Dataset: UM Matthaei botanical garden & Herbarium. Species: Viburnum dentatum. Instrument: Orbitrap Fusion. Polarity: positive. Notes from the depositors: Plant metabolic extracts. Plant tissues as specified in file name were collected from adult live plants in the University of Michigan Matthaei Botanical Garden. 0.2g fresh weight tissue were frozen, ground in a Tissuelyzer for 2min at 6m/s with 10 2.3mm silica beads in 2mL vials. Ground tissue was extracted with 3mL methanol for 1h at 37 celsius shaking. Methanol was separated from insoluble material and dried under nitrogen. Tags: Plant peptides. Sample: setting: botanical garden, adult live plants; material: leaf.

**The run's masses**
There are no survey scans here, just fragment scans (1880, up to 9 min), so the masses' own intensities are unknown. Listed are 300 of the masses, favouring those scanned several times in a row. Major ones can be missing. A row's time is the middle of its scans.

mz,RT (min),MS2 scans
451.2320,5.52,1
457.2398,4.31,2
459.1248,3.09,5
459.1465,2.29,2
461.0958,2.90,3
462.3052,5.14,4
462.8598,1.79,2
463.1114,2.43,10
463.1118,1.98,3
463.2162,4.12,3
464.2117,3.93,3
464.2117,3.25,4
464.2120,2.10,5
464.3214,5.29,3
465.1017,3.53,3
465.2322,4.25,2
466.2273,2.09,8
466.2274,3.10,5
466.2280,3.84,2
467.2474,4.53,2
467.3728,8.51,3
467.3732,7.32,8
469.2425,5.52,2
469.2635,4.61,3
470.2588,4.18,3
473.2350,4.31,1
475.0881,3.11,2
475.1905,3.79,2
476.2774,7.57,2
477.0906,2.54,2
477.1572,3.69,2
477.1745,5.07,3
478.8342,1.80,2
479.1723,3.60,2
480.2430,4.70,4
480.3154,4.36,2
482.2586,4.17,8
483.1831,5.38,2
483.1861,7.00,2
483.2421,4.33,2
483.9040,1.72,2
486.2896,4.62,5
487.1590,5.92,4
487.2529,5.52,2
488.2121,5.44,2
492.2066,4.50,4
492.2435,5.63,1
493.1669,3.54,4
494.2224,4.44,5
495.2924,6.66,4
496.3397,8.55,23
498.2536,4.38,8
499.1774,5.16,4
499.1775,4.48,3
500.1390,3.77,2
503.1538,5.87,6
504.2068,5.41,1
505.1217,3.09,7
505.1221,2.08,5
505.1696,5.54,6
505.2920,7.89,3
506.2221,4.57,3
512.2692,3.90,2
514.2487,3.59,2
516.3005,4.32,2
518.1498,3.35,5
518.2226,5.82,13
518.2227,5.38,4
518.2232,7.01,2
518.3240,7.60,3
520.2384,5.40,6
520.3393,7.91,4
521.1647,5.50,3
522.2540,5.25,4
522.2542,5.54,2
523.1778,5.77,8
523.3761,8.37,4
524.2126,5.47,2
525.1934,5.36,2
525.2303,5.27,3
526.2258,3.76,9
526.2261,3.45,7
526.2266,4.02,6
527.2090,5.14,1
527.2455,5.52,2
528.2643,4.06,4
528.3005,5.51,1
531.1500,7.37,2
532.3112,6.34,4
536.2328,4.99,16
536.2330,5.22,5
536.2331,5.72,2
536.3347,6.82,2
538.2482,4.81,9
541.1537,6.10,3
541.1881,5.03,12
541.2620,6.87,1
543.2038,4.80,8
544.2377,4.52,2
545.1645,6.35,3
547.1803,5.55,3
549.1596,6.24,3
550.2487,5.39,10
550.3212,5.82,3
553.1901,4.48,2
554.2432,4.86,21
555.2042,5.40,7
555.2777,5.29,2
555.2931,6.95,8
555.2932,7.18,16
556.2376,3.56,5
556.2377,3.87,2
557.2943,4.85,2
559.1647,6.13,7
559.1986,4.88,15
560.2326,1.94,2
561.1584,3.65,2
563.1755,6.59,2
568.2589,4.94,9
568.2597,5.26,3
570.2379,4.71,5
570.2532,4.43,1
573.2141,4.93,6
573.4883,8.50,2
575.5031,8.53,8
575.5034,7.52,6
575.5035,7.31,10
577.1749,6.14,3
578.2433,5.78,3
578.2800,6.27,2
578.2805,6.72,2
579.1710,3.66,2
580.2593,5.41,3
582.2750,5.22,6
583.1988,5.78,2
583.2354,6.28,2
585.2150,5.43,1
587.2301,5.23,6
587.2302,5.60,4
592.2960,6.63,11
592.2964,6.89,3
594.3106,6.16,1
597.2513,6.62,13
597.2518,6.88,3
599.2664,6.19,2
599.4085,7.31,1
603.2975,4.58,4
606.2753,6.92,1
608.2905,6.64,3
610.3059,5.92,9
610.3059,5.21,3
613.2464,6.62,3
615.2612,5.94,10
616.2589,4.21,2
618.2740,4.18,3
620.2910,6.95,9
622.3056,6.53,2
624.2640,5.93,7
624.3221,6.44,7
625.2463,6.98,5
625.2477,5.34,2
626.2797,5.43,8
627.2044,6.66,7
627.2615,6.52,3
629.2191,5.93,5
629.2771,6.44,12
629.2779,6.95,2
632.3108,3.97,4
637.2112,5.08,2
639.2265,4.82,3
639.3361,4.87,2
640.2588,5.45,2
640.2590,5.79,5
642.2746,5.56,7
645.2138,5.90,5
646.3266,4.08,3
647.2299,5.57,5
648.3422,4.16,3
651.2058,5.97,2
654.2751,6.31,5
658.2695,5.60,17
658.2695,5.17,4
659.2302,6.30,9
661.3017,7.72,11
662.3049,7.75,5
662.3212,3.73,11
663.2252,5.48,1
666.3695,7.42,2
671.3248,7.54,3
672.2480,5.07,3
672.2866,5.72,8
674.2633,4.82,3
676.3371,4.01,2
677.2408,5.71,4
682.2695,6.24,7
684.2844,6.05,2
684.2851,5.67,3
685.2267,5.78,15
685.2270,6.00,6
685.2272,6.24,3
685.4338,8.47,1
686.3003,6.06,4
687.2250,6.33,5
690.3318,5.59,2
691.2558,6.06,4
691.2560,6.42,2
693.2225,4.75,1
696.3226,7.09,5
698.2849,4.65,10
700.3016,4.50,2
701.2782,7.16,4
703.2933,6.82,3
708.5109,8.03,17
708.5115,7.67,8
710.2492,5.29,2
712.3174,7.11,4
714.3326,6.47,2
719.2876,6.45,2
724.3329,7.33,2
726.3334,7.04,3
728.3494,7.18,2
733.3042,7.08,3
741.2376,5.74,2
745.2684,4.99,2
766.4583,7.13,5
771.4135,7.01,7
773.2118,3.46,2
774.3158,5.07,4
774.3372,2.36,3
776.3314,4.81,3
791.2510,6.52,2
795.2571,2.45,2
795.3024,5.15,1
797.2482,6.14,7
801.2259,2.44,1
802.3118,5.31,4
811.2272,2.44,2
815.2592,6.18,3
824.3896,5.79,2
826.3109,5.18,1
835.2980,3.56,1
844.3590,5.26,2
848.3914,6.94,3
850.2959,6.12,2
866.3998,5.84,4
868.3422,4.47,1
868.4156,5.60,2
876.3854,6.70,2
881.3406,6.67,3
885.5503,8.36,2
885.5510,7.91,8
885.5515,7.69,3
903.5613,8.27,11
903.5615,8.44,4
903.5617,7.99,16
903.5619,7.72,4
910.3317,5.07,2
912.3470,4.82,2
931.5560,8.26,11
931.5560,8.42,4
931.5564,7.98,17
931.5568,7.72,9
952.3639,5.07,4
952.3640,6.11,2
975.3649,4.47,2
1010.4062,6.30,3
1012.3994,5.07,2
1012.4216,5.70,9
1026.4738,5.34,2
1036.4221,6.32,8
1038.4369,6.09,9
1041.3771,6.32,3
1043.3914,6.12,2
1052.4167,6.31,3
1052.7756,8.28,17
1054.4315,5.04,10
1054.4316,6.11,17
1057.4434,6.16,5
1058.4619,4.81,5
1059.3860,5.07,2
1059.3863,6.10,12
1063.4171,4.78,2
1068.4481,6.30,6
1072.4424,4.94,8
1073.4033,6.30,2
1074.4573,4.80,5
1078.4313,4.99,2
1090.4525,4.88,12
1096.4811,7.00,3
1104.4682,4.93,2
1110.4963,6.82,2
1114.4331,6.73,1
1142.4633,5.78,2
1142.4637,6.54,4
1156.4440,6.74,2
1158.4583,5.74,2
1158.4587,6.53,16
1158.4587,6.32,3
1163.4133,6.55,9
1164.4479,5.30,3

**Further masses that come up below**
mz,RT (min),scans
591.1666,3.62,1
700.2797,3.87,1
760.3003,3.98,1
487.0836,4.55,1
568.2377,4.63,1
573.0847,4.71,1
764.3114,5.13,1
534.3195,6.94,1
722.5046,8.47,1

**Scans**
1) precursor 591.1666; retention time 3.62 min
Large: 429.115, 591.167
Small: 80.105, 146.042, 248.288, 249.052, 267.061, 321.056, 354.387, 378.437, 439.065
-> [M+Na]+ of C26H32O14; a weak lead is O=C(OCc1ccccc1)c1c(OC2OC(CO)C(O)C(O)C2O)cccc1OC1OC(CO)C(O)C(O)C1O or something close to it. Estimated probability 0.51. Class: Organooxygen compounds.
Peak assignments:
m/z 591.167 precursor
m/z 429.115 C20H22NaO9+ (loss of C6H10O5)
m/z 249.052 C14H10NaO3+
Possible structures for C26H32O14 [M+Na]+ (probability):
O=C(OCc1ccccc1)c1c(OC2OC(CO)C(O)C(O)C2O)cccc1OC1OC(CO)C(O)C(O)C1O, p=0.23
O=C(OCc1ccccc1)c1cccc(OC2OC(CO)C(O)C(O)C2O)c1OC1OC(CO)C(O)C(O)C1O, p=0.11
other, p=0.66

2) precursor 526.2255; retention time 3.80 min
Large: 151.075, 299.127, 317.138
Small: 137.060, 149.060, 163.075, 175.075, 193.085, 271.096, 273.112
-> [M+NH4]+ of C25H32O11; a weak lead is 4,7'-Epoxy-3'-methoxy-4',5,9,9'-lignanetetrol 9'-glucoside, COc1cc(C2Oc3c(O)cc(CCCO)cc3C2COC2OC(CO)C(O)C(O)C2O)ccc1O or something close to it. Estimated probability 0.52. Class: 2-arylbenzofuran flavonoids.
Peak assignments:
m/z 317.138 C18H21O5+
m/z 299.127 C18H19O4+
m/z 273.112 C16H17O4+
m/z 271.096 C16H15O4+
m/z 175.075 C11H11O2+
m/z 163.075 C10H11O2+
m/z 151.075 C9H11O2+
m/z 137.060 C8H9O2+
Possible structures for C25H32O11 [M+NH4]+ (probability):
4,7'-Epoxy-3'-methoxy-4',5,9,9'-lignanetetrol 9'-glucoside, COc1cc(C2Oc3c(O)cc(CCCO)cc3C2COC2OC(CO)C(O)C(O)C2O)ccc1O, p=0.28
Massonianoside D, COc1cc(C2Oc3c(O)cc(CCCO)cc3C2CO)ccc1OC1OC(CO)C(O)C(O)C1O, p=0.04
other, p=0.68

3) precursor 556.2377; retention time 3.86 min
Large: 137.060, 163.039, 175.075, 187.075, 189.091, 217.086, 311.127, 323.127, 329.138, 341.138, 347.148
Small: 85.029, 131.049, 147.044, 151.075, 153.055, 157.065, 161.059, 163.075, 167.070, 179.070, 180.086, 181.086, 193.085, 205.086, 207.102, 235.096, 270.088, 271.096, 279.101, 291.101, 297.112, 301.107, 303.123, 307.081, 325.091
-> [M+NH4]+ of C26H34O12; a weak lead is olivil 4-O-glucopyranoside, COc1cc(CC2(O)COC(c3ccc(OC4OC(CO)C(O)C(O)C4O)c(OC)c3)C2CO)ccc1O or something close to it. Estimated probability 0.51. Class: Lignan glycosides.
Peak assignments:
m/z 347.148 C19H23O6+
m/z 329.138 C19H21O5+
m/z 303.123 C17H19O5+
m/z 301.107 C17H17O5+
m/z 279.101 C18H15O3+
m/z 271.096 C16H15O4+
m/z 217.086 C13H13O3+
m/z 207.102 C12H15O3+
m/z 205.086 C12H13O3+
m/z 193.085 C11H13O3+
m/z 189.091 C12H13O2+
m/z 187.075 C12H11O2+
m/z 181.086 C10H13O3+
m/z 175.075 C11H11O2+
m/z 167.070 C9H11O3+
m/z 163.075 C10H11O2+
m/z 163.039 C9H7O3+
m/z 157.065 C11H9O+
m/z 153.055 C8H9O3+
m/z 147.044 C9H7O2+
m/z 137.060 C8H9O2+
m/z 131.049 C9H7O+
m/z 85.029 C4H5O2+

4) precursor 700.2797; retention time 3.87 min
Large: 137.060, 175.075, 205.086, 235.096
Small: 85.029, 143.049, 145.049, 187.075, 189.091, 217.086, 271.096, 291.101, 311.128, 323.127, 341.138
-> C32H42O16, seen as [M+NH4]+. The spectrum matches Pinoresinol diglucoside, COc1cc(C2OCC3C(c4ccc(OC5OC(CO)C(O)C(O)C5O)c(OC)c4)OCC23)ccc1OC1OC(CO)C(O)C(O)C1O (MSI level 2). Regioisomers cannot be ruled out by MS2. (Lignans, neolignans and related compounds > Lignan glycosides).
Peak assignments:
m/z 341.138 C20H21O5+
m/z 323.127 C20H19O4+
m/z 311.128 C19H19O4+
m/z 271.096 C16H15O4+
m/z 235.096 C13H15O4+
m/z 217.086 C13H13O3+
m/z 205.086 C12H13O3+
m/z 189.091 C12H13O2+
m/z 187.075 C12H11O2+
m/z 175.075 C11H11O2+
m/z 143.049 C10H7O+
m/z 137.060 C8H9O2+
m/z 85.029 C4H5O2+

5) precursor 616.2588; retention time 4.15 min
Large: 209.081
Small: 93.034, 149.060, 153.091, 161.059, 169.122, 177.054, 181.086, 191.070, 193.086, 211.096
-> [M+NH4]+ of C28H38O14; a weak lead is COc1cc(C=CCO)cc(OC)c1OC(CO)C(O)c1cc(OC)c(OC2OC(CO)C(O)C(O)C2O)c(OC)c1 or something close to it. Estimated probability 0.52. Class: Lignan glycosides.
Peak assignments:
m/z 209.081 C11H13O4+
m/z 193.086 C11H13O3+
m/z 191.070 C11H11O3+
m/z 181.086 C10H13O3+
m/z 177.054 C10H9O3+
m/z 153.091 C9H13O2+
m/z 149.060 C9H9O2+
Possible structures for C28H38O14 [M+NH4]+ (probability):
COc1cc(C=CCO)cc(OC)c1OC(CO)C(O)c1cc(OC)c(OC2OC(CO)C(O)C(O)C2O)c(OC)c1, p=0.11
COc1cc(C(O)C(COC2OC(CO)C(O)C(O)C2O)Oc2c(OC)cc(C=CCO)cc2OC)cc(OC)c1O, p=0.09
COc1cc(C(O)C(CO)Oc2c(OC)cc(C=CCOC3OC(CO)C(O)C(O)C3O)cc2OC)cc(OC)c1O, p=0.04
COc1cc(C(O)C(COC2C(O)OC(CO)C(O)C2O)Oc2c(OC)cc(C=CCO)cc2OC)cc(OC)c1O, p=0.03
other, p=0.73

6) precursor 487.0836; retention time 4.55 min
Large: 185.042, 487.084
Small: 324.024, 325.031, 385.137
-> [M+Na]+ of C21H20O12; a weak lead is Hyperoside, O=c1c(OC2OC(CO)C(O)C(O)C2O)c(-c2ccc(O)c(O)c2)oc2cc(O)cc(O)c12 or something close to it. Estimated probability 0.65. Class: Flavonoids.
Peak assignments:
m/z 487.084 precursor
m/z 325.031 C15H10NaO7+ (loss of C6H10O5)
m/z 324.024 C15H9NaO7+•
m/z 185.042 C6H10NaO5+

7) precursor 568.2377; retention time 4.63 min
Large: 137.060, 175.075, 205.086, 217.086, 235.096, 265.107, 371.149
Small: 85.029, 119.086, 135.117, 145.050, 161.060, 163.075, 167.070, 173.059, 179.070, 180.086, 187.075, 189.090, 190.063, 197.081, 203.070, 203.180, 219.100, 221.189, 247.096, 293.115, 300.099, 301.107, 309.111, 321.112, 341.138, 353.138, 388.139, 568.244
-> [M+NH4]+ of C27H34O12; a weak lead is Isoeucommin A, COc1cc(C2OCC3C(c4cc(OC)c(O)c(OC)c4)OCC23)ccc1OC1OC(CO)C(O)C(O)C1O or something close to it. Estimated probability 0.52. Class: Lignan glycosides.
Peak assignments:
m/z 568.244 precursor
m/z 371.149 C21H23O6+ (loss of C6H15NO6)
m/z 341.138 C20H21O5+
m/z 301.107 C17H17O5+
m/z 265.107 C14H17O5+
m/z 247.096 C14H15O4+
m/z 235.096 C13H15O4+
m/z 221.189 C15H25O+
m/z 217.086 C13H13O3+
m/z 205.086 C12H13O3+
m/z 203.180 C15H23+
m/z 197.081 C10H13O4+
m/z 189.090 C12H13O2+
m/z 187.075 C12H11O2+
m/z 180.086 C6H14NO5+
m/z 175.075 C11H11O2+
m/z 173.059 C11H9O2+
m/z 167.070 C9H11O3+
m/z 163.075 C10H11O2+
m/z 137.060 C8H9O2+
m/z 135.117 C10H15+
m/z 85.029 C4H5O2+
Possible structures for C27H34O12 [M+NH4]+ (probability):
Isoeucommin A, COc1cc(C2OCC3C(c4cc(OC)c(O)c(OC)c4)OCC23)ccc1OC1OC(CO)C(O)C(O)C1O, p=0.26
Eucommin A, COc1cc(C2OCC3C(c4cc(OC)c(OC5OC(CO)C(O)C(O)C5O)c(OC)c4)OCC23)ccc1O, p=0.11
other, p=0.63

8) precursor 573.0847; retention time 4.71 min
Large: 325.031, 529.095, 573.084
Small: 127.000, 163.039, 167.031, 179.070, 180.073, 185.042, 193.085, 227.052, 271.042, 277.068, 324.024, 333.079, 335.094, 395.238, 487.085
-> Level 3: C24H22O15 | [M+Na]+ | Quercetin 3-O-malonylglucoside or isomer | O=C(O)CC(=O)OCC1OC(Oc2c(-c3ccc(O)c(O)c3)oc3cc(O)cc(O)c3c2=O)C(O)C(O)C1O. Class: Phenylpropanoids and polyketides > Flavonoids.
Peak assignments:
m/z 573.084 precursor
m/z 529.095 C23H22NaO13+ (loss of CO2)
m/z 487.085 C21H20NaO12+ (loss of C3H2O3)
m/z 325.031 C15H10NaO7+
m/z 324.024 C15H9NaO7+•
m/z 271.042 C9H12NaO8+
m/z 227.052 C8H12NaO6+
m/z 185.042 C6H10NaO5+
m/z 167.031 C6H8NaO4+
m/z 127.000 C3H4NaO4+

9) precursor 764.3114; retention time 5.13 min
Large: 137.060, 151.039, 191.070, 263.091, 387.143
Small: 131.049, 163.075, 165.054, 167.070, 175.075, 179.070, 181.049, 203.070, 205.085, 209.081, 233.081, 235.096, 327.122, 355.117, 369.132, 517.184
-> [M+NH4]+ of C37H46O16; a weak lead is COc1cc(C2OC(c3cc(OC)c(OC(CO)C(O)c4ccc(OC5OC(CO)C(O)C(O)C5O)c(OC)c4)c(OC)c3)C3COCC23)ccc1O or something close to it. Estimated probability 0.52. Class: Lignan glycosides.
Peak assignments:
m/z 387.143 C21H23O7+
m/z 369.132 C21H21O6+
m/z 355.117 C20H19O6+
m/z 327.122 C19H19O5+
m/z 263.091 C14H15O5+
m/z 235.096 C13H15O4+
m/z 233.081 C13H13O4+
m/z 209.081 C11H13O4+
m/z 205.085 C12H13O3+
m/z 203.070 C12H11O3+
m/z 191.070 C11H11O3+
m/z 181.049 C9H9O4+
m/z 175.075 C11H11O2+
m/z 167.070 C9H11O3+
m/z 163.075 C10H11O2+
m/z 151.039 C8H7O3+
m/z 137.060 C8H9O2+
m/z 131.049 C9H7O+

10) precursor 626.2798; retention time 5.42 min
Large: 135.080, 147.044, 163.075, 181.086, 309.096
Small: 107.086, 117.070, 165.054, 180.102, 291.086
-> [M+NH4]+ of C30H40O13; a weak lead is CC(C)CC(=O)OC1OC=C(COC2OC(CO)C(O)C(O)C2OC(=O)C=Cc2ccc(O)cc2)C2CCC(O)(CO)C12 or something close to it. Estimated probability 0.52. Class: Prenol lipids.
Peak assignments:
m/z 309.096 C15H17O7+
m/z 291.086 C15H15O6+
m/z 181.086 C10H13O3+
m/z 180.102 C10H14NO2+
m/z 165.054 C9H9O3+
m/z 163.075 C10H11O2+
m/z 147.044 C9H7O2+
m/z 135.080 C9H11O+
m/z 107.086 C8H11+
Possible structures for C30H40O13 [M+NH4]+ (probability):
CC(C)CC(=O)OC1OC=C(COC2OC(CO)C(O)C(O)C2OC(=O)C=Cc2ccc(O)cc2)C2CCC(O)(CO)C12, p=0.31
CCC(C)C(=O)OC1OC=C(COC2OC(CO)C(O)C(O)C2OC(=O)C=Cc2ccc(O)cc2)C2CCC(O)(CO)C12, p=0.13
other, p=0.56

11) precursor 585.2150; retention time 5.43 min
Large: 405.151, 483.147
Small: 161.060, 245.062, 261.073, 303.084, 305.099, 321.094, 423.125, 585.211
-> [M+Na]+ of C25H38O14; a weak lead is CC(=O)OCC1(O)C(OC(C)=O)CC2C(COC3OC(CO)C(O)C(O)C3O)=COC(OC(=O)CC(C)C)C21 or something close to it. Estimated probability 0.64. Class: Prenol lipids.
Peak assignments:
m/z 585.211 precursor
m/z 483.147 C20H28NaO12+ (loss of C5H10O2)
m/z 423.125 C18H24NaO10+ (loss of C7H14O4)
m/z 405.151 C19H26NaO8+ (loss of C6H12O6)
m/z 321.094 C14H18NaO7+
m/z 303.084 C14H16NaO6+
m/z 261.073 C12H14NaO5+

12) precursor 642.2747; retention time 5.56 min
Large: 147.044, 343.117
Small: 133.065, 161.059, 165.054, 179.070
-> [M+NH4]+ of C30H40O14; a weak lead is Luzonoside b, CC(C)CC(=O)OC1OC=C(COC2OC(CO)C(O)C(O)C2O)C2CC(OC(=O)C=Cc3ccc(O)cc3)C(O)(CO)C12 or something close to it. Estimated probability 0.52. Class: Prenol lipids.
Peak assignments:
m/z 343.117 C19H19O6+
m/z 147.044 C9H7O2+
m/z 133.065 C9H9O+
Possible structures for C30H40O14 [M+NH4]+ (probability):
Luzonoside b, CC(C)CC(=O)OC1OC=C(COC2OC(CO)C(O)C(O)C2O)C2CC(OC(=O)C=Cc3ccc(O)cc3)C(O)(CO)C12, p=0.21
CC(C)CC(=O)OC1OC=C(COC2OC(CO)C(O)C(O)C2O)C2CC(O)C(O)(COC(=O)C=Cc3ccc(O)cc3)C12 (in silico), p=0.05
other, p=0.74

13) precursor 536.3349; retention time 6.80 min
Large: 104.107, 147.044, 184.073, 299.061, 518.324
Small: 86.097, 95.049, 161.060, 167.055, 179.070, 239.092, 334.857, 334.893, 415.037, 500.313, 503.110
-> A weak lead: LPC 18:2;O, C26H50NO8P, [M+H]+. Estimated probability 0.89.
Peak assignments:
m/z 518.324 C26H49NO7P+ (loss of H2O)
m/z 500.313 C26H47NO6P+ (loss of 2 H2O)
m/z 239.092 C12H15O5+
m/z 184.073 C5H15NO4P+
m/z 147.044 C9H7O2+
m/z 104.107 C5H14NO+
m/z 95.049 C6H7O+
m/z 86.097 C5H12N+

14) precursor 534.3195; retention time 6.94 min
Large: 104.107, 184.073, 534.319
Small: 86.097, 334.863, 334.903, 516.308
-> Probably PC 18:2, C26H48NO8P, as [M+H]+. Estimated probability 0.88.
Peak assignments:
m/z 534.319 precursor
m/z 516.308 C26H47NO7P+ (loss of H2O)
m/z 184.073 C5H15NO4P+
m/z 104.107 C5H14NO+
m/z 86.097 C5H12N+

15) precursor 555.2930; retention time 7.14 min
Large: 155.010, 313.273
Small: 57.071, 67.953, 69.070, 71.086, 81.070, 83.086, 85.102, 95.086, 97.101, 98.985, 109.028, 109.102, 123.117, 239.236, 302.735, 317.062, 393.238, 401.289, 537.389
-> A weak lead: LPI 16:0, C25H49O12P, [M+H-H2O]+. Estimated probability 0.68.
Peak assignments:
m/z 401.289 C22H41O6+ (loss of C3H7O5P)
m/z 313.273 C19H37O3+
m/z 239.236 C16H31O+
m/z 155.010 C3H8O5P+
m/z 123.117 C9H15+
m/z 109.102 C8H13+
m/z 109.028 C6H5O2+
m/z 98.985 H4O4P+
m/z 97.101 C7H13+
m/z 95.086 C7H11+
m/z 85.102 C6H13+
m/z 83.086 C6H11+
m/z 81.070 C6H9+
m/z 71.086 C5H11+
m/z 57.071 C4H9+

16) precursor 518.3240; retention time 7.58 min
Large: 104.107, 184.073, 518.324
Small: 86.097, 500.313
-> lysophosphatidylcholine; LPC 18:3; C26H48NO7P; [M+H]+.
Peak assignments:
m/z 518.324 precursor
m/z 500.313 C26H47NO6P+ (loss of H2O)
m/z 184.073 C5H15NO4P+
m/z 104.107 C5H14NO+
m/z 86.097 C5H12N+

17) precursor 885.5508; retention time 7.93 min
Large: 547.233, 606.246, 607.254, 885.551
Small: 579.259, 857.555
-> [M+H]+ of C55H72N4O6; a weak lead is Pheophytin-b, C=Cc1c(C)c2cc3nc(c4c5[nH]c(cc6nc(cc1[nH]2)C(C=O)=C6CC)c(C)c5C(=O)C4C(=O)OC)C(CCC(=O)OCC=C(C)CCCC(C)CCCC(C)CCCC(C)C)C3C or something close to it. Estimated probability 0.67. Class: Tetrapyrroles and derivatives.
Peak assignments:
m/z 885.551 precursor
m/z 857.555 C54H73N4O5+ (loss of CO)
m/z 607.254 C35H35N4O6+
m/z 606.246 C35H34N4O6+•
m/z 579.259 C34H35N4O5+
m/z 547.233 C33H31N4O4+

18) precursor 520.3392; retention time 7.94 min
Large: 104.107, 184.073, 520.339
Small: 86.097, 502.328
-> lysophosphatidylcholine; LPC 18:2; C26H50NO7P; [M+H]+.
Peak assignments:
m/z 520.339 precursor
m/z 502.328 C26H49NO6P+ (loss of H2O)
m/z 184.073 C5H15NO4P+
m/z 104.107 C5H14NO+
m/z 86.097 C5H12N+

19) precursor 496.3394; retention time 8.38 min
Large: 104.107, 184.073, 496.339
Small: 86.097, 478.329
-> Level 3: LPC 16:0 | C24H50NO7P | [M+H]+. The spectrum gives chain length, not branching or attachment site.
Peak assignments:
m/z 496.339 precursor
m/z 478.329 C24H49NO6P+ (loss of H2O)
m/z 184.073 C5H15NO4P+
m/z 104.107 C5H14NO+
m/z 86.097 C5H12N+

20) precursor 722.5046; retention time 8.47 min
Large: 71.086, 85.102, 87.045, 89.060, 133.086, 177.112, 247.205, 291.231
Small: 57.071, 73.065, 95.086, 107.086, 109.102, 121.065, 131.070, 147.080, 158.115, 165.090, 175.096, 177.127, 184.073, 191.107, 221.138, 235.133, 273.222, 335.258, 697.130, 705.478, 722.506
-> [M+NH4]+ of C37H68O12; a weak lead is CCCCCCCCCc1ccc(OCCOCCOCCOCCOCCOCCOCCOCCOCCOCCOCCO)cc1 or something close to it. Estimated probability 0.52. Class: Phenol ethers.
Peak assignments:
m/z 722.506 precursor
m/z 705.478 C37H69O12+ (loss of NH3)
m/z 335.258 C21H35O3+
m/z 273.222 C19H29O+
m/z 235.133 C14H19O3+
m/z 221.138 C10H21O5+
m/z 191.107 C12H15O2+
m/z 177.127 C12H17O+
m/z 177.112 C8H17O4+
m/z 165.090 C10H13O2+
m/z 147.080 C10H11O+
m/z 133.086 C6H13O3+
m/z 131.070 C6H11O3+
m/z 121.065 C8H9O+
m/z 109.102 C8H13+
m/z 89.060 C4H9O2+
m/z 87.045 C4H7O2+
m/z 85.102 C6H13+
m/z 71.086 C5H11+
m/z 57.071 C4H9+
Possible structures for C37H68O12 [M+NH4]+ (probability):
CCCCCCCCCc1ccc(OCCOCCOCCOCCOCCOCCOCCOCCOCCOCCOCCO)cc1, p=0.37
CCCCCCC(C)(C)c1ccc(OCCOCCOCCOCCOCCOCCOCCOCCOCCOCCOCCO)cc1, p=0.11
CCC(C)CCC(CC)c1ccc(OCCOCCOCCOCCOCCOCCOCCOCCOCCOCCOCCO)cc1, p=0.06
other, p=0.46

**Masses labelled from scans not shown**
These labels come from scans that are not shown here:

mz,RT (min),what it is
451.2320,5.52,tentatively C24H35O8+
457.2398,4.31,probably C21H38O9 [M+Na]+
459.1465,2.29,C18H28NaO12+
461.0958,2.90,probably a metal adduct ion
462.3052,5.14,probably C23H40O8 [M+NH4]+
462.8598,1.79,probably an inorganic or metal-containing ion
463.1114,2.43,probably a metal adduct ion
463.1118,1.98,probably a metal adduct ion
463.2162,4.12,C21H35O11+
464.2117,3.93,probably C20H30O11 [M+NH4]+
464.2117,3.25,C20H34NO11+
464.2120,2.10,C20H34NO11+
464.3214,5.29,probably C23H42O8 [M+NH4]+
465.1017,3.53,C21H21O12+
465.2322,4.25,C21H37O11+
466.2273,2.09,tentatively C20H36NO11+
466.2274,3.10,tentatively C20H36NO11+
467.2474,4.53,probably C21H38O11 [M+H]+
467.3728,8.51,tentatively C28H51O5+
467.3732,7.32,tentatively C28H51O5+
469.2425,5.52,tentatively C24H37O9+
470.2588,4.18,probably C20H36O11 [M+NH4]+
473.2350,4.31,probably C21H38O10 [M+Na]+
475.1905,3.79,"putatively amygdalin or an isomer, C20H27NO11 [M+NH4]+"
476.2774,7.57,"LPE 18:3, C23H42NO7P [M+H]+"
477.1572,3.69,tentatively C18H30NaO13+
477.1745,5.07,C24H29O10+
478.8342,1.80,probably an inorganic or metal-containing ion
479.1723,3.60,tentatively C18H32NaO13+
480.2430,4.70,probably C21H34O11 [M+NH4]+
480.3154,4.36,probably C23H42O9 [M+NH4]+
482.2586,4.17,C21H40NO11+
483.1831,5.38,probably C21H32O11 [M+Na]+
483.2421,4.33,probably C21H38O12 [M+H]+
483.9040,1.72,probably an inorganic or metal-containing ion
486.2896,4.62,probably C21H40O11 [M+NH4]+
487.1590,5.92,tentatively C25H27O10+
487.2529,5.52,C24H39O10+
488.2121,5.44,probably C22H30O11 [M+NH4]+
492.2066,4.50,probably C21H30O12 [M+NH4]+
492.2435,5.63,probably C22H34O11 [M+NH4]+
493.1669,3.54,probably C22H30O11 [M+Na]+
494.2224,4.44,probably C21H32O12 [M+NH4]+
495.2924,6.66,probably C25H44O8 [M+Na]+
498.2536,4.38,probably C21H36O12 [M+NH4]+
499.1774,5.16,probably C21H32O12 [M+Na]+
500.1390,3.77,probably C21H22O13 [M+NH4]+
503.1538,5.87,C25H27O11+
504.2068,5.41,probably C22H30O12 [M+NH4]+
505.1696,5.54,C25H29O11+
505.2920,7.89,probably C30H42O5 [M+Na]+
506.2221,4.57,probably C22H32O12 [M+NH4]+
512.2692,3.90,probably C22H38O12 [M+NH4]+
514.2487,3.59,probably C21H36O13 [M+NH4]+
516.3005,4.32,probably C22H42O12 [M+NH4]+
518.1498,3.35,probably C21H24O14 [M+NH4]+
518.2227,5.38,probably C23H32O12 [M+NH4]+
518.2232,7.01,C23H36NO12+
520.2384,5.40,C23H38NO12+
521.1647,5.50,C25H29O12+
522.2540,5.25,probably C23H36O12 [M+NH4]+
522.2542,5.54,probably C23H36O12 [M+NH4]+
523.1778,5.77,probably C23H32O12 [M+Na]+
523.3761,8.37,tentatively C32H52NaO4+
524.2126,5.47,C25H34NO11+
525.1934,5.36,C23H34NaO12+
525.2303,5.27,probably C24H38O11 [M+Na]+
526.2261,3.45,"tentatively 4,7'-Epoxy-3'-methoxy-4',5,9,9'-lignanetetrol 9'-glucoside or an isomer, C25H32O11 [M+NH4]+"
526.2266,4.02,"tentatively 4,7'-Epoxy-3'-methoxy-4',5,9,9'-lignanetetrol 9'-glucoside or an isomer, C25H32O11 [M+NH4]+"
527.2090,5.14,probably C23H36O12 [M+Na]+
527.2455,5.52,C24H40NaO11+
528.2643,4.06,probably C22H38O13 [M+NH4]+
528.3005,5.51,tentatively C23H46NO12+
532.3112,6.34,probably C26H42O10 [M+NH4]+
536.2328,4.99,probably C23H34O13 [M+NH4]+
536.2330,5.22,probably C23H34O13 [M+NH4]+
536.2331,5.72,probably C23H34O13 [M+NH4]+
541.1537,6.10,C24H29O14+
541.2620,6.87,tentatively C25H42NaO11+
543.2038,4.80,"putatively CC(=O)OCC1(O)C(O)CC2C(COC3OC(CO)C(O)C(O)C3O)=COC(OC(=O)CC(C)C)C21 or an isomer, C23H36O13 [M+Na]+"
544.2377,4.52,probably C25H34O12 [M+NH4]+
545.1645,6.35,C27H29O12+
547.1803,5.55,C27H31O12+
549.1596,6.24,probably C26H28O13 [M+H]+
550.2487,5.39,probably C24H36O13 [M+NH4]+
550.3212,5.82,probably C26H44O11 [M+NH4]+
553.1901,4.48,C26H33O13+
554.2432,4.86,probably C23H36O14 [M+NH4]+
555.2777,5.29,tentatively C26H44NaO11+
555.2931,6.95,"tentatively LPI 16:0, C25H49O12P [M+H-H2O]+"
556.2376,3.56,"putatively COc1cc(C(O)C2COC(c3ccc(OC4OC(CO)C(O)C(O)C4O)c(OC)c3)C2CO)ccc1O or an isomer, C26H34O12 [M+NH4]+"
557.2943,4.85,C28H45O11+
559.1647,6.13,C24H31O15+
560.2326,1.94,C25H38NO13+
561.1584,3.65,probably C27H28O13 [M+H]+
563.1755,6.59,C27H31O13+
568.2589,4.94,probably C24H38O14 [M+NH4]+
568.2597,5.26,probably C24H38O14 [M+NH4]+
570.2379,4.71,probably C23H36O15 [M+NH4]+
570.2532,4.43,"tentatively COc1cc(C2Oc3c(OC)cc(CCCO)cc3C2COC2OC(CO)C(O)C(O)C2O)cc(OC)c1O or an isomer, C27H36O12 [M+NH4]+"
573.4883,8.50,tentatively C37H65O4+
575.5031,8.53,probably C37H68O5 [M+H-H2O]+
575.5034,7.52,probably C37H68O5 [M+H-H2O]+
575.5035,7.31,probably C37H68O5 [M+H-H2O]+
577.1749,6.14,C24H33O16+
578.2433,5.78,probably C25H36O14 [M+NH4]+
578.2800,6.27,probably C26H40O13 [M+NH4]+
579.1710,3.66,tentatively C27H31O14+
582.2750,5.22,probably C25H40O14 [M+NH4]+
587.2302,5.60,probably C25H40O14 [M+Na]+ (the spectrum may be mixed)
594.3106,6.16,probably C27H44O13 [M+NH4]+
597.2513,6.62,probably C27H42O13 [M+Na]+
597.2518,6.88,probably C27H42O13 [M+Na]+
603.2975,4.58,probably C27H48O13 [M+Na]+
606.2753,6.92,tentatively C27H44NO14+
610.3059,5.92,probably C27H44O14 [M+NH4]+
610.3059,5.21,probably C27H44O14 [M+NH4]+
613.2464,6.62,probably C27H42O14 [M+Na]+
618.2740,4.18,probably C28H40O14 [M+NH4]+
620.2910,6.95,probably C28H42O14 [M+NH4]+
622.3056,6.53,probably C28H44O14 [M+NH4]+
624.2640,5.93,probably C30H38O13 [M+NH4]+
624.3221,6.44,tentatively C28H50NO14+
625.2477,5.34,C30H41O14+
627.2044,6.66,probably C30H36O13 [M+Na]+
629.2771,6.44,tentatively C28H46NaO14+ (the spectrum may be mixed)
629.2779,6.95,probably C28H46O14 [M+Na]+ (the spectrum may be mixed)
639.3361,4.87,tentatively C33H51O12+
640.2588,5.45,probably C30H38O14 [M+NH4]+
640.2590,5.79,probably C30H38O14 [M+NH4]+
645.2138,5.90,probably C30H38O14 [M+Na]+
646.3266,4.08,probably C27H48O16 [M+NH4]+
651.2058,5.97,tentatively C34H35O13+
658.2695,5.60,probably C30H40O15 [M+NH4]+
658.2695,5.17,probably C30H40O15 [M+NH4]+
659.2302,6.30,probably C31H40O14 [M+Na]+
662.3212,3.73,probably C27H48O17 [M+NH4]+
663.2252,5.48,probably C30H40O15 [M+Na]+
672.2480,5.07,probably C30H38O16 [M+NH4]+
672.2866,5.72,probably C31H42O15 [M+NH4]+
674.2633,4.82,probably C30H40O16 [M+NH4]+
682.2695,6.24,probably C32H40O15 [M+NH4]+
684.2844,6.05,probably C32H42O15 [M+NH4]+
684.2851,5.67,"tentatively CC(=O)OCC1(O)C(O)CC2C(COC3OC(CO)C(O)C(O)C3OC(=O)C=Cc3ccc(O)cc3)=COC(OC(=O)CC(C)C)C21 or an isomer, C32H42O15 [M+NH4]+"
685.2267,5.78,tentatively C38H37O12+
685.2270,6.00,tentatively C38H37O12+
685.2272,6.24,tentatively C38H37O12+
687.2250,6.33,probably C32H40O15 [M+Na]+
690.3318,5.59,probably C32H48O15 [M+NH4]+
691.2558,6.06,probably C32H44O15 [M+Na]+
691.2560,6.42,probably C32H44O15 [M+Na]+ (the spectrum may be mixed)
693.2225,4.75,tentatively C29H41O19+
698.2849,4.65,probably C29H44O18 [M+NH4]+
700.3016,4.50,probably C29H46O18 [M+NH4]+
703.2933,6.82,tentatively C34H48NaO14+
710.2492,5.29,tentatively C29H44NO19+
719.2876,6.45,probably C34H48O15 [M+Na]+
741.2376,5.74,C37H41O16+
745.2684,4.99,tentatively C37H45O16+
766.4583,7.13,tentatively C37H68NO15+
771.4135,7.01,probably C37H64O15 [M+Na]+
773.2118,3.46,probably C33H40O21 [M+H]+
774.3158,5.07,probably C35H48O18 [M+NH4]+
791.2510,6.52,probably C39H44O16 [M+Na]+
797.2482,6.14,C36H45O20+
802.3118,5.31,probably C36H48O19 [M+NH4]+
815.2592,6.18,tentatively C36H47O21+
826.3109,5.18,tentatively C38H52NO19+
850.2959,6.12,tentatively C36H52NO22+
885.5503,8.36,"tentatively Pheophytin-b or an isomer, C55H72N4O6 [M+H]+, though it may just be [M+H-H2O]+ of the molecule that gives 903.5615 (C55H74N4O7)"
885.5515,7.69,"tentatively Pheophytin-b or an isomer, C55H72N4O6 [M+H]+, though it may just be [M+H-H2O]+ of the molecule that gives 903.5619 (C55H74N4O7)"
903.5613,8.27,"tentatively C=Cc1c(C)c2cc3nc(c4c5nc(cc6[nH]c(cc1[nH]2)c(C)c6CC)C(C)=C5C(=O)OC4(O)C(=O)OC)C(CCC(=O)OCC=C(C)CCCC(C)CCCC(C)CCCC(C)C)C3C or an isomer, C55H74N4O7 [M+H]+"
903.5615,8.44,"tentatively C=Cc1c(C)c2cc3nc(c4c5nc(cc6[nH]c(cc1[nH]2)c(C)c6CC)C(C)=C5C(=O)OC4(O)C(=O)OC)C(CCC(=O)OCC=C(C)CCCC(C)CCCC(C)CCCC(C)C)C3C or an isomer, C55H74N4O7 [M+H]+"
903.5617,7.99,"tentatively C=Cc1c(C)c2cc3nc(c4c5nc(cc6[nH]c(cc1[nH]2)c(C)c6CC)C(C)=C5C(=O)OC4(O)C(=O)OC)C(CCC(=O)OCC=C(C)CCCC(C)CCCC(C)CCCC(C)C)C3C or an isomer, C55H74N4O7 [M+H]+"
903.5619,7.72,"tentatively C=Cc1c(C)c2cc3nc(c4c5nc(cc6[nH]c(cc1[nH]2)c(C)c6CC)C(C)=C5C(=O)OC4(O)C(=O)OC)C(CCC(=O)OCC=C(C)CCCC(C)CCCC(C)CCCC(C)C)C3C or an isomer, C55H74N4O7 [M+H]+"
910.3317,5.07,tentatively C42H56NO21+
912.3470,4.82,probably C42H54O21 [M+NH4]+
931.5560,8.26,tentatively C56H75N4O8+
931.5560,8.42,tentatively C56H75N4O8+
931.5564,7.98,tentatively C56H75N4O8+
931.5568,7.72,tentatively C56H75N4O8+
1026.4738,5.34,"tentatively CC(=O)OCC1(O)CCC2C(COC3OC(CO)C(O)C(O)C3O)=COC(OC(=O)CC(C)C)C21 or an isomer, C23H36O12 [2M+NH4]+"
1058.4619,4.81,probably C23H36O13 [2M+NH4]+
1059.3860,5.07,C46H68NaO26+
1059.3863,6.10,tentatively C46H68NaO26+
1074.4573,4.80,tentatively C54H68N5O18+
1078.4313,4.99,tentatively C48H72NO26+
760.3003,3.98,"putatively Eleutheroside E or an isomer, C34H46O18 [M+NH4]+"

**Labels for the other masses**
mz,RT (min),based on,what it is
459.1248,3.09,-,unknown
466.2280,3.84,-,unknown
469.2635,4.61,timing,probably [M+H]+ of the molecule that gives 486.2896 (C21H40O11)
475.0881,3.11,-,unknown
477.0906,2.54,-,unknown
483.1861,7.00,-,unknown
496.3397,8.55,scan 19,"LPC 16:0, C24H50NO7P [M+H]+"
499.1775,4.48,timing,probably [M+Na]+ of the molecule that gives 494.2224 (C21H32O12)
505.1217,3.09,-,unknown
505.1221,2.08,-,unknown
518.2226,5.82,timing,probably [M+NH4]+ of the molecule that gives 523.1778 (C23H32O12)
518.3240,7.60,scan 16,"LPC 18:3, C26H48NO7P [M+H]+"
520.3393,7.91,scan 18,"LPC 18:2, C26H50NO7P [M+H]+"
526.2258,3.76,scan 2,"tentatively 4,7'-Epoxy-3'-methoxy-4',5,9,9'-lignanetetrol 9'-glucoside or an isomer, C25H32O11 [M+NH4]+"
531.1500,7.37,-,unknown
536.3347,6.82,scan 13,"tentatively LPC 18:2;O, C26H50NO8P [M+H]+"
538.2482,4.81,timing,probably [M+NH4]+ of the molecule that gives 543.2038 (C23H36O13)
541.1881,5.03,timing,probably [M+Na]+ of the molecule that gives 536.2328 (C23H34O13)
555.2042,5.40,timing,probably [M+Na]+ of the molecule that gives 550.2487 (C24H36O13)
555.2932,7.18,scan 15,"tentatively LPI 16:0, C25H49O12P [M+H-H2O]+"
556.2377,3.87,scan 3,"tentatively olivil 4-O-glucopyranoside or an isomer, C26H34O12 [M+NH4]+"
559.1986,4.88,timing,probably [M+Na]+ of the molecule that gives 554.2432 (C23H36O14)
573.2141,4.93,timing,probably [M+Na]+ of the molecule that gives 568.2589 (C24H38O14)
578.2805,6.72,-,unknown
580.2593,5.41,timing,probably [M+NH4]+ of the molecule that gives 585.2150 (C25H38O14)
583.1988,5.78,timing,probably [M+Na]+ of the molecule that gives 578.2433 (C25H36O14)
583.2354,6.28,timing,probably [M+Na]+ of the molecule that gives 578.2800 (C26H40O13)
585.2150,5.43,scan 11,"tentatively CC(=O)OCC1(O)C(OC(C)=O)CC2C(COC3OC(CO)C(O)C(O)C3O)=COC(OC(=O)CC(C)C)C21 or an isomer, C25H38O14 [M+Na]+"
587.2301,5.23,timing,probably [M+Na]+ of the molecule that gives 582.2750 (C25H40O14)
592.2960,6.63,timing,probably [M+NH4]+ of the molecule that gives 597.2513 (C27H42O13)
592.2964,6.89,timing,probably [M+NH4]+ of the molecule that gives 597.2518 (C27H42O13)
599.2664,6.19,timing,probably [M+Na]+ of the molecule that gives 594.3106 (C27H44O13)
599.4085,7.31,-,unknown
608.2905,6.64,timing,probably [M+NH4]+ of the molecule that gives 613.2464 (C27H42O14)
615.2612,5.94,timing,probably [M+Na]+ of the molecule that gives 610.3059 (C27H44O14)
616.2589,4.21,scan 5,"tentatively COc1cc(C=CCO)cc(OC)c1OC(CO)C(O)c1cc(OC)c(OC2OC(CO)C(O)C(O)C2O)c(OC)c1 or an isomer, C28H38O14 [M+NH4]+"
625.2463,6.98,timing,probably [M+Na]+ of the molecule that gives 620.2910 (C28H42O14)
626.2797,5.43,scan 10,"tentatively CC(C)CC(=O)OC1OC=C(COC2OC(CO)C(O)C(O)C2OC(=O)C=Cc2ccc(O)cc2)C2CCC(O)(CO)C12 or an isomer, C30H40O13 [M+NH4]+"
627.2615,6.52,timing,probably [M+Na]+ of the molecule that gives 622.3056 (C28H44O14)
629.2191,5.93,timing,probably [M+Na]+ of the molecule that gives 624.2640 (C30H38O13)
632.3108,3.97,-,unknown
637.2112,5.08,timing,probably [M+H-H2O]+ of the molecule that gives 672.2480 (C30H38O16)
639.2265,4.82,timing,probably [M+H-H2O]+ of the molecule that gives 674.2633 (C30H40O16)
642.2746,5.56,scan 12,"tentatively Luzonoside b or an isomer, C30H40O14 [M+NH4]+"
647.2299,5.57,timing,probably [M+Na]+ of the molecule that gives 642.2746 (tentatively Luzonoside b or an isomer)
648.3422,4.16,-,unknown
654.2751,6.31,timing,probably [M+NH4]+ of the molecule that gives 659.2302 (C31H40O14)
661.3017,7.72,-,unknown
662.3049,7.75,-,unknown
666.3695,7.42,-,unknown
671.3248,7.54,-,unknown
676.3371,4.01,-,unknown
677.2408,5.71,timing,probably [M+Na]+ of the molecule that gives 672.2866 (C31H42O15)
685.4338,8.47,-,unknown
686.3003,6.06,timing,probably [M+NH4]+ of the molecule that gives 691.2558 (C32H44O15)
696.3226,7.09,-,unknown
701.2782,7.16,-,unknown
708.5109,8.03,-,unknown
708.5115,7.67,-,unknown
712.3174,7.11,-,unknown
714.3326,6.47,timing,probably [M+NH4]+ of the molecule that gives 719.2876 (C34H48O15)
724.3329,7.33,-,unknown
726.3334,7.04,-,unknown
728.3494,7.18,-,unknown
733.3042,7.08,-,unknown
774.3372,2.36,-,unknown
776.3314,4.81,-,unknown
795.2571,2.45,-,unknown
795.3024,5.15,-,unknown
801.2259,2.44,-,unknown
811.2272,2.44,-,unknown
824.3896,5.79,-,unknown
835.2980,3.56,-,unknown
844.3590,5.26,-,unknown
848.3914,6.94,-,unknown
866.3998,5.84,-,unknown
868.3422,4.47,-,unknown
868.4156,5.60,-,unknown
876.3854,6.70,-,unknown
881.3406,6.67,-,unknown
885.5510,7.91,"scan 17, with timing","tentatively Pheophytin-b or an isomer, C55H72N4O6 [M+H]+, though it may just be [M+H-H2O]+ of the molecule that gives 903.5617 (C55H74N4O7)"
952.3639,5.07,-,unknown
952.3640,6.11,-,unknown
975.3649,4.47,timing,probably [2M+Na]+ of the molecule that gives 494.2224 (C21H32O12)
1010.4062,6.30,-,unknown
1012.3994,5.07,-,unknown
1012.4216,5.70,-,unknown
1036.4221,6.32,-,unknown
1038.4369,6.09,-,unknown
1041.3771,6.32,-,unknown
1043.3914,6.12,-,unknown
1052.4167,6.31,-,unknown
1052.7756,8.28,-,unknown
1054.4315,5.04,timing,probably [2M+NH4]+ of the molecule that gives 536.2328 (C23H34O13)
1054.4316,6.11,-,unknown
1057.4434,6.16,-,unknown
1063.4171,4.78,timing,probably [2M+Na]+ of the molecule that gives 543.2038 (C23H36O13)
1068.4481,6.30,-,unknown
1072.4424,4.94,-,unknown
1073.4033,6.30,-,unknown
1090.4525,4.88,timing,probably [2M+NH4]+ of the molecule that gives 554.2432 (C23H36O14)
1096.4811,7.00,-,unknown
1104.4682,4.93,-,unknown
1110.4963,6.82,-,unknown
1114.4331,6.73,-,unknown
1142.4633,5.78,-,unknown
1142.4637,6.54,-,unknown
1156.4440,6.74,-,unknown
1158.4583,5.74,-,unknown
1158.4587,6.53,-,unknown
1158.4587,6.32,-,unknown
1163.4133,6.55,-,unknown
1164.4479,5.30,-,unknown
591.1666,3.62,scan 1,"tentatively O=C(OCc1ccccc1)c1c(OC2OC(CO)C(O)C(O)C2O)cccc1OC1OC(CO)C(O)C(O)C1O or an isomer, C26H32O14 [M+Na]+"
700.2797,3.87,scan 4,"putatively Pinoresinol diglucoside or an isomer, C32H42O16 [M+NH4]+"
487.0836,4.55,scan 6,"tentatively Hyperoside or an isomer, C21H20O12 [M+Na]+"
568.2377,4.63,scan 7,"tentatively Isoeucommin A or an isomer, C27H34O12 [M+NH4]+"
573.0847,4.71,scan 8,"tentatively Quercetin 3-O-malonylglucoside or an isomer, C24H22O15 [M+Na]+"
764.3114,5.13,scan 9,"tentatively COc1cc(C2OC(c3cc(OC)c(OC(CO)C(O)c4ccc(OC5OC(CO)C(O)C(O)C5O)c(OC)c4)c(OC)c3)C3COCC23)ccc1O or an isomer, C37H46O16 [M+NH4]+"
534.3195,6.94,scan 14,"likely PC 18:2, C26H48NO8P [M+H]+"
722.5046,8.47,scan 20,"tentatively CCCCCCCCCc1ccc(OCCOCCOCCOCCOCCOCCOCCOCCOCCOCCOCCO)cc1 or an isomer, C37H68O12 [M+NH4]+, usually a lab contaminant"

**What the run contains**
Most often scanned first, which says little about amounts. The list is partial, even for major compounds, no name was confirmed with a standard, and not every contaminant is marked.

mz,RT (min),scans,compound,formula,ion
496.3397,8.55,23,LPC 16:0,C24H50NO7P,[M+H]+
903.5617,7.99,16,tentatively C=Cc1c(C)c2cc3nc(c4c5nc(cc6[nH]c(cc1[nH]2)c(C)c6CC)C(C)=C5C(=O)OC4(O)C(=O)OC)C(CCC(=O)OCC=C(C)CCCC(C)CCCC(C)CCCC(C)C)C3C or an isomer,C55H74N4O7,[M+H]+
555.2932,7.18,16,tentatively LPI 16:0,C25H49O12P,[M+H-H2O]+
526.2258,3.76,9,"tentatively 4,7'-Epoxy-3'-methoxy-4',5,9,9'-lignanetetrol 9'-glucoside or an isomer",C25H32O11,[M+NH4]+
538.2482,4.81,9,putatively CC(=O)OCC1(O)C(O)CC2C(COC3OC(CO)C(O)C(O)C3O)=COC(OC(=O)CC(C)C)C21 or an isomer,C23H36O13,probably [M+NH4]+
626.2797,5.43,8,tentatively CC(C)CC(=O)OC1OC=C(COC2OC(CO)C(O)C(O)C2OC(=O)C=Cc2ccc(O)cc2)C2CCC(O)(CO)C12 or an isomer,C30H40O13,[M+NH4]+
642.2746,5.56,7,tentatively Luzonoside b or an isomer,C30H40O14,[M+NH4]+
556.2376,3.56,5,putatively COc1cc(C(O)C2COC(c3ccc(OC4OC(CO)C(O)C(O)C4O)c(OC)c3)C2CO)ccc1O or an isomer,C26H34O12,[M+NH4]+
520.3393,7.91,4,LPC 18:2,C26H50NO7P,[M+H]+
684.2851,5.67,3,tentatively CC(=O)OCC1(O)C(O)CC2C(COC3OC(CO)C(O)C(O)C3OC(=O)C=Cc3ccc(O)cc3)=COC(OC(=O)CC(C)C)C21 or an isomer,C32H42O15,[M+NH4]+
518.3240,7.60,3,LPC 18:3,C26H48NO7P,[M+H]+
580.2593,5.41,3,tentatively CC(=O)OCC1(O)C(OC(C)=O)CC2C(COC3OC(CO)C(O)C(O)C3O)=COC(OC(=O)CC(C)C)C21 or an isomer,C25H38O14,probably [M+NH4]+
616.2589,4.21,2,tentatively COc1cc(C=CCO)cc(OC)c1OC(CO)C(O)c1cc(OC)c(OC2OC(CO)C(O)C(O)C2O)c(OC)c1 or an isomer,C28H38O14,[M+NH4]+
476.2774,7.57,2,LPE 18:3,C23H42NO7P,[M+H]+
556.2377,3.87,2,tentatively olivil 4-O-glucopyranoside or an isomer,C26H34O12,[M+NH4]+
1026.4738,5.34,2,tentatively CC(=O)OCC1(O)CCC2C(COC3OC(CO)C(O)C(O)C3O)=COC(OC(=O)CC(C)C)C21 or an isomer,C23H36O12,[2M+NH4]+
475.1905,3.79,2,putatively amygdalin or an isomer,C20H27NO11,[M+NH4]+
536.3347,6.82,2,tentatively LPC 18:2;O,C26H50NO8P,[M+H]+
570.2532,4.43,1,tentatively COc1cc(C2Oc3c(OC)cc(CCCO)cc3C2COC2OC(CO)C(O)C(O)C2O)cc(OC)c1O or an isomer,C27H36O12,[M+NH4]+
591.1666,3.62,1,tentatively O=C(OCc1ccccc1)c1c(OC2OC(CO)C(O)C(O)C2O)cccc1OC1OC(CO)C(O)C(O)C1O or an isomer,C26H32O14,[M+Na]+
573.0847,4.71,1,tentatively Quercetin 3-O-malonylglucoside or an isomer,C24H22O15,[M+Na]+
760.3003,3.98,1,putatively Eleutheroside E or an isomer,C34H46O18,[M+NH4]+
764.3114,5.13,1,tentatively COc1cc(C2OC(c3cc(OC)c(OC(CO)C(O)c4ccc(OC5OC(CO)C(O)C(O)C5O)c(OC)c4)c(OC)c3)C3COCC23)ccc1O or an isomer,C37H46O16,[M+NH4]+
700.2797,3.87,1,putatively Pinoresinol diglucoside or an isomer,C32H42O16,[M+NH4]+
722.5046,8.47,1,"tentatively CCCCCCCCCc1ccc(OCCOCCOCCOCCOCCOCCOCCOCCOCCOCCOCCO)cc1 or an isomer, usually a lab contaminant",C37H68O12,[M+NH4]+
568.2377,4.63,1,tentatively Isoeucommin A or an isomer,C27H34O12,[M+NH4]+
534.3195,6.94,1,likely PC 18:2,C26H48NO8P,[M+H]+
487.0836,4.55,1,tentatively Hyperoside or an isomer,C21H20O12,[M+Na]+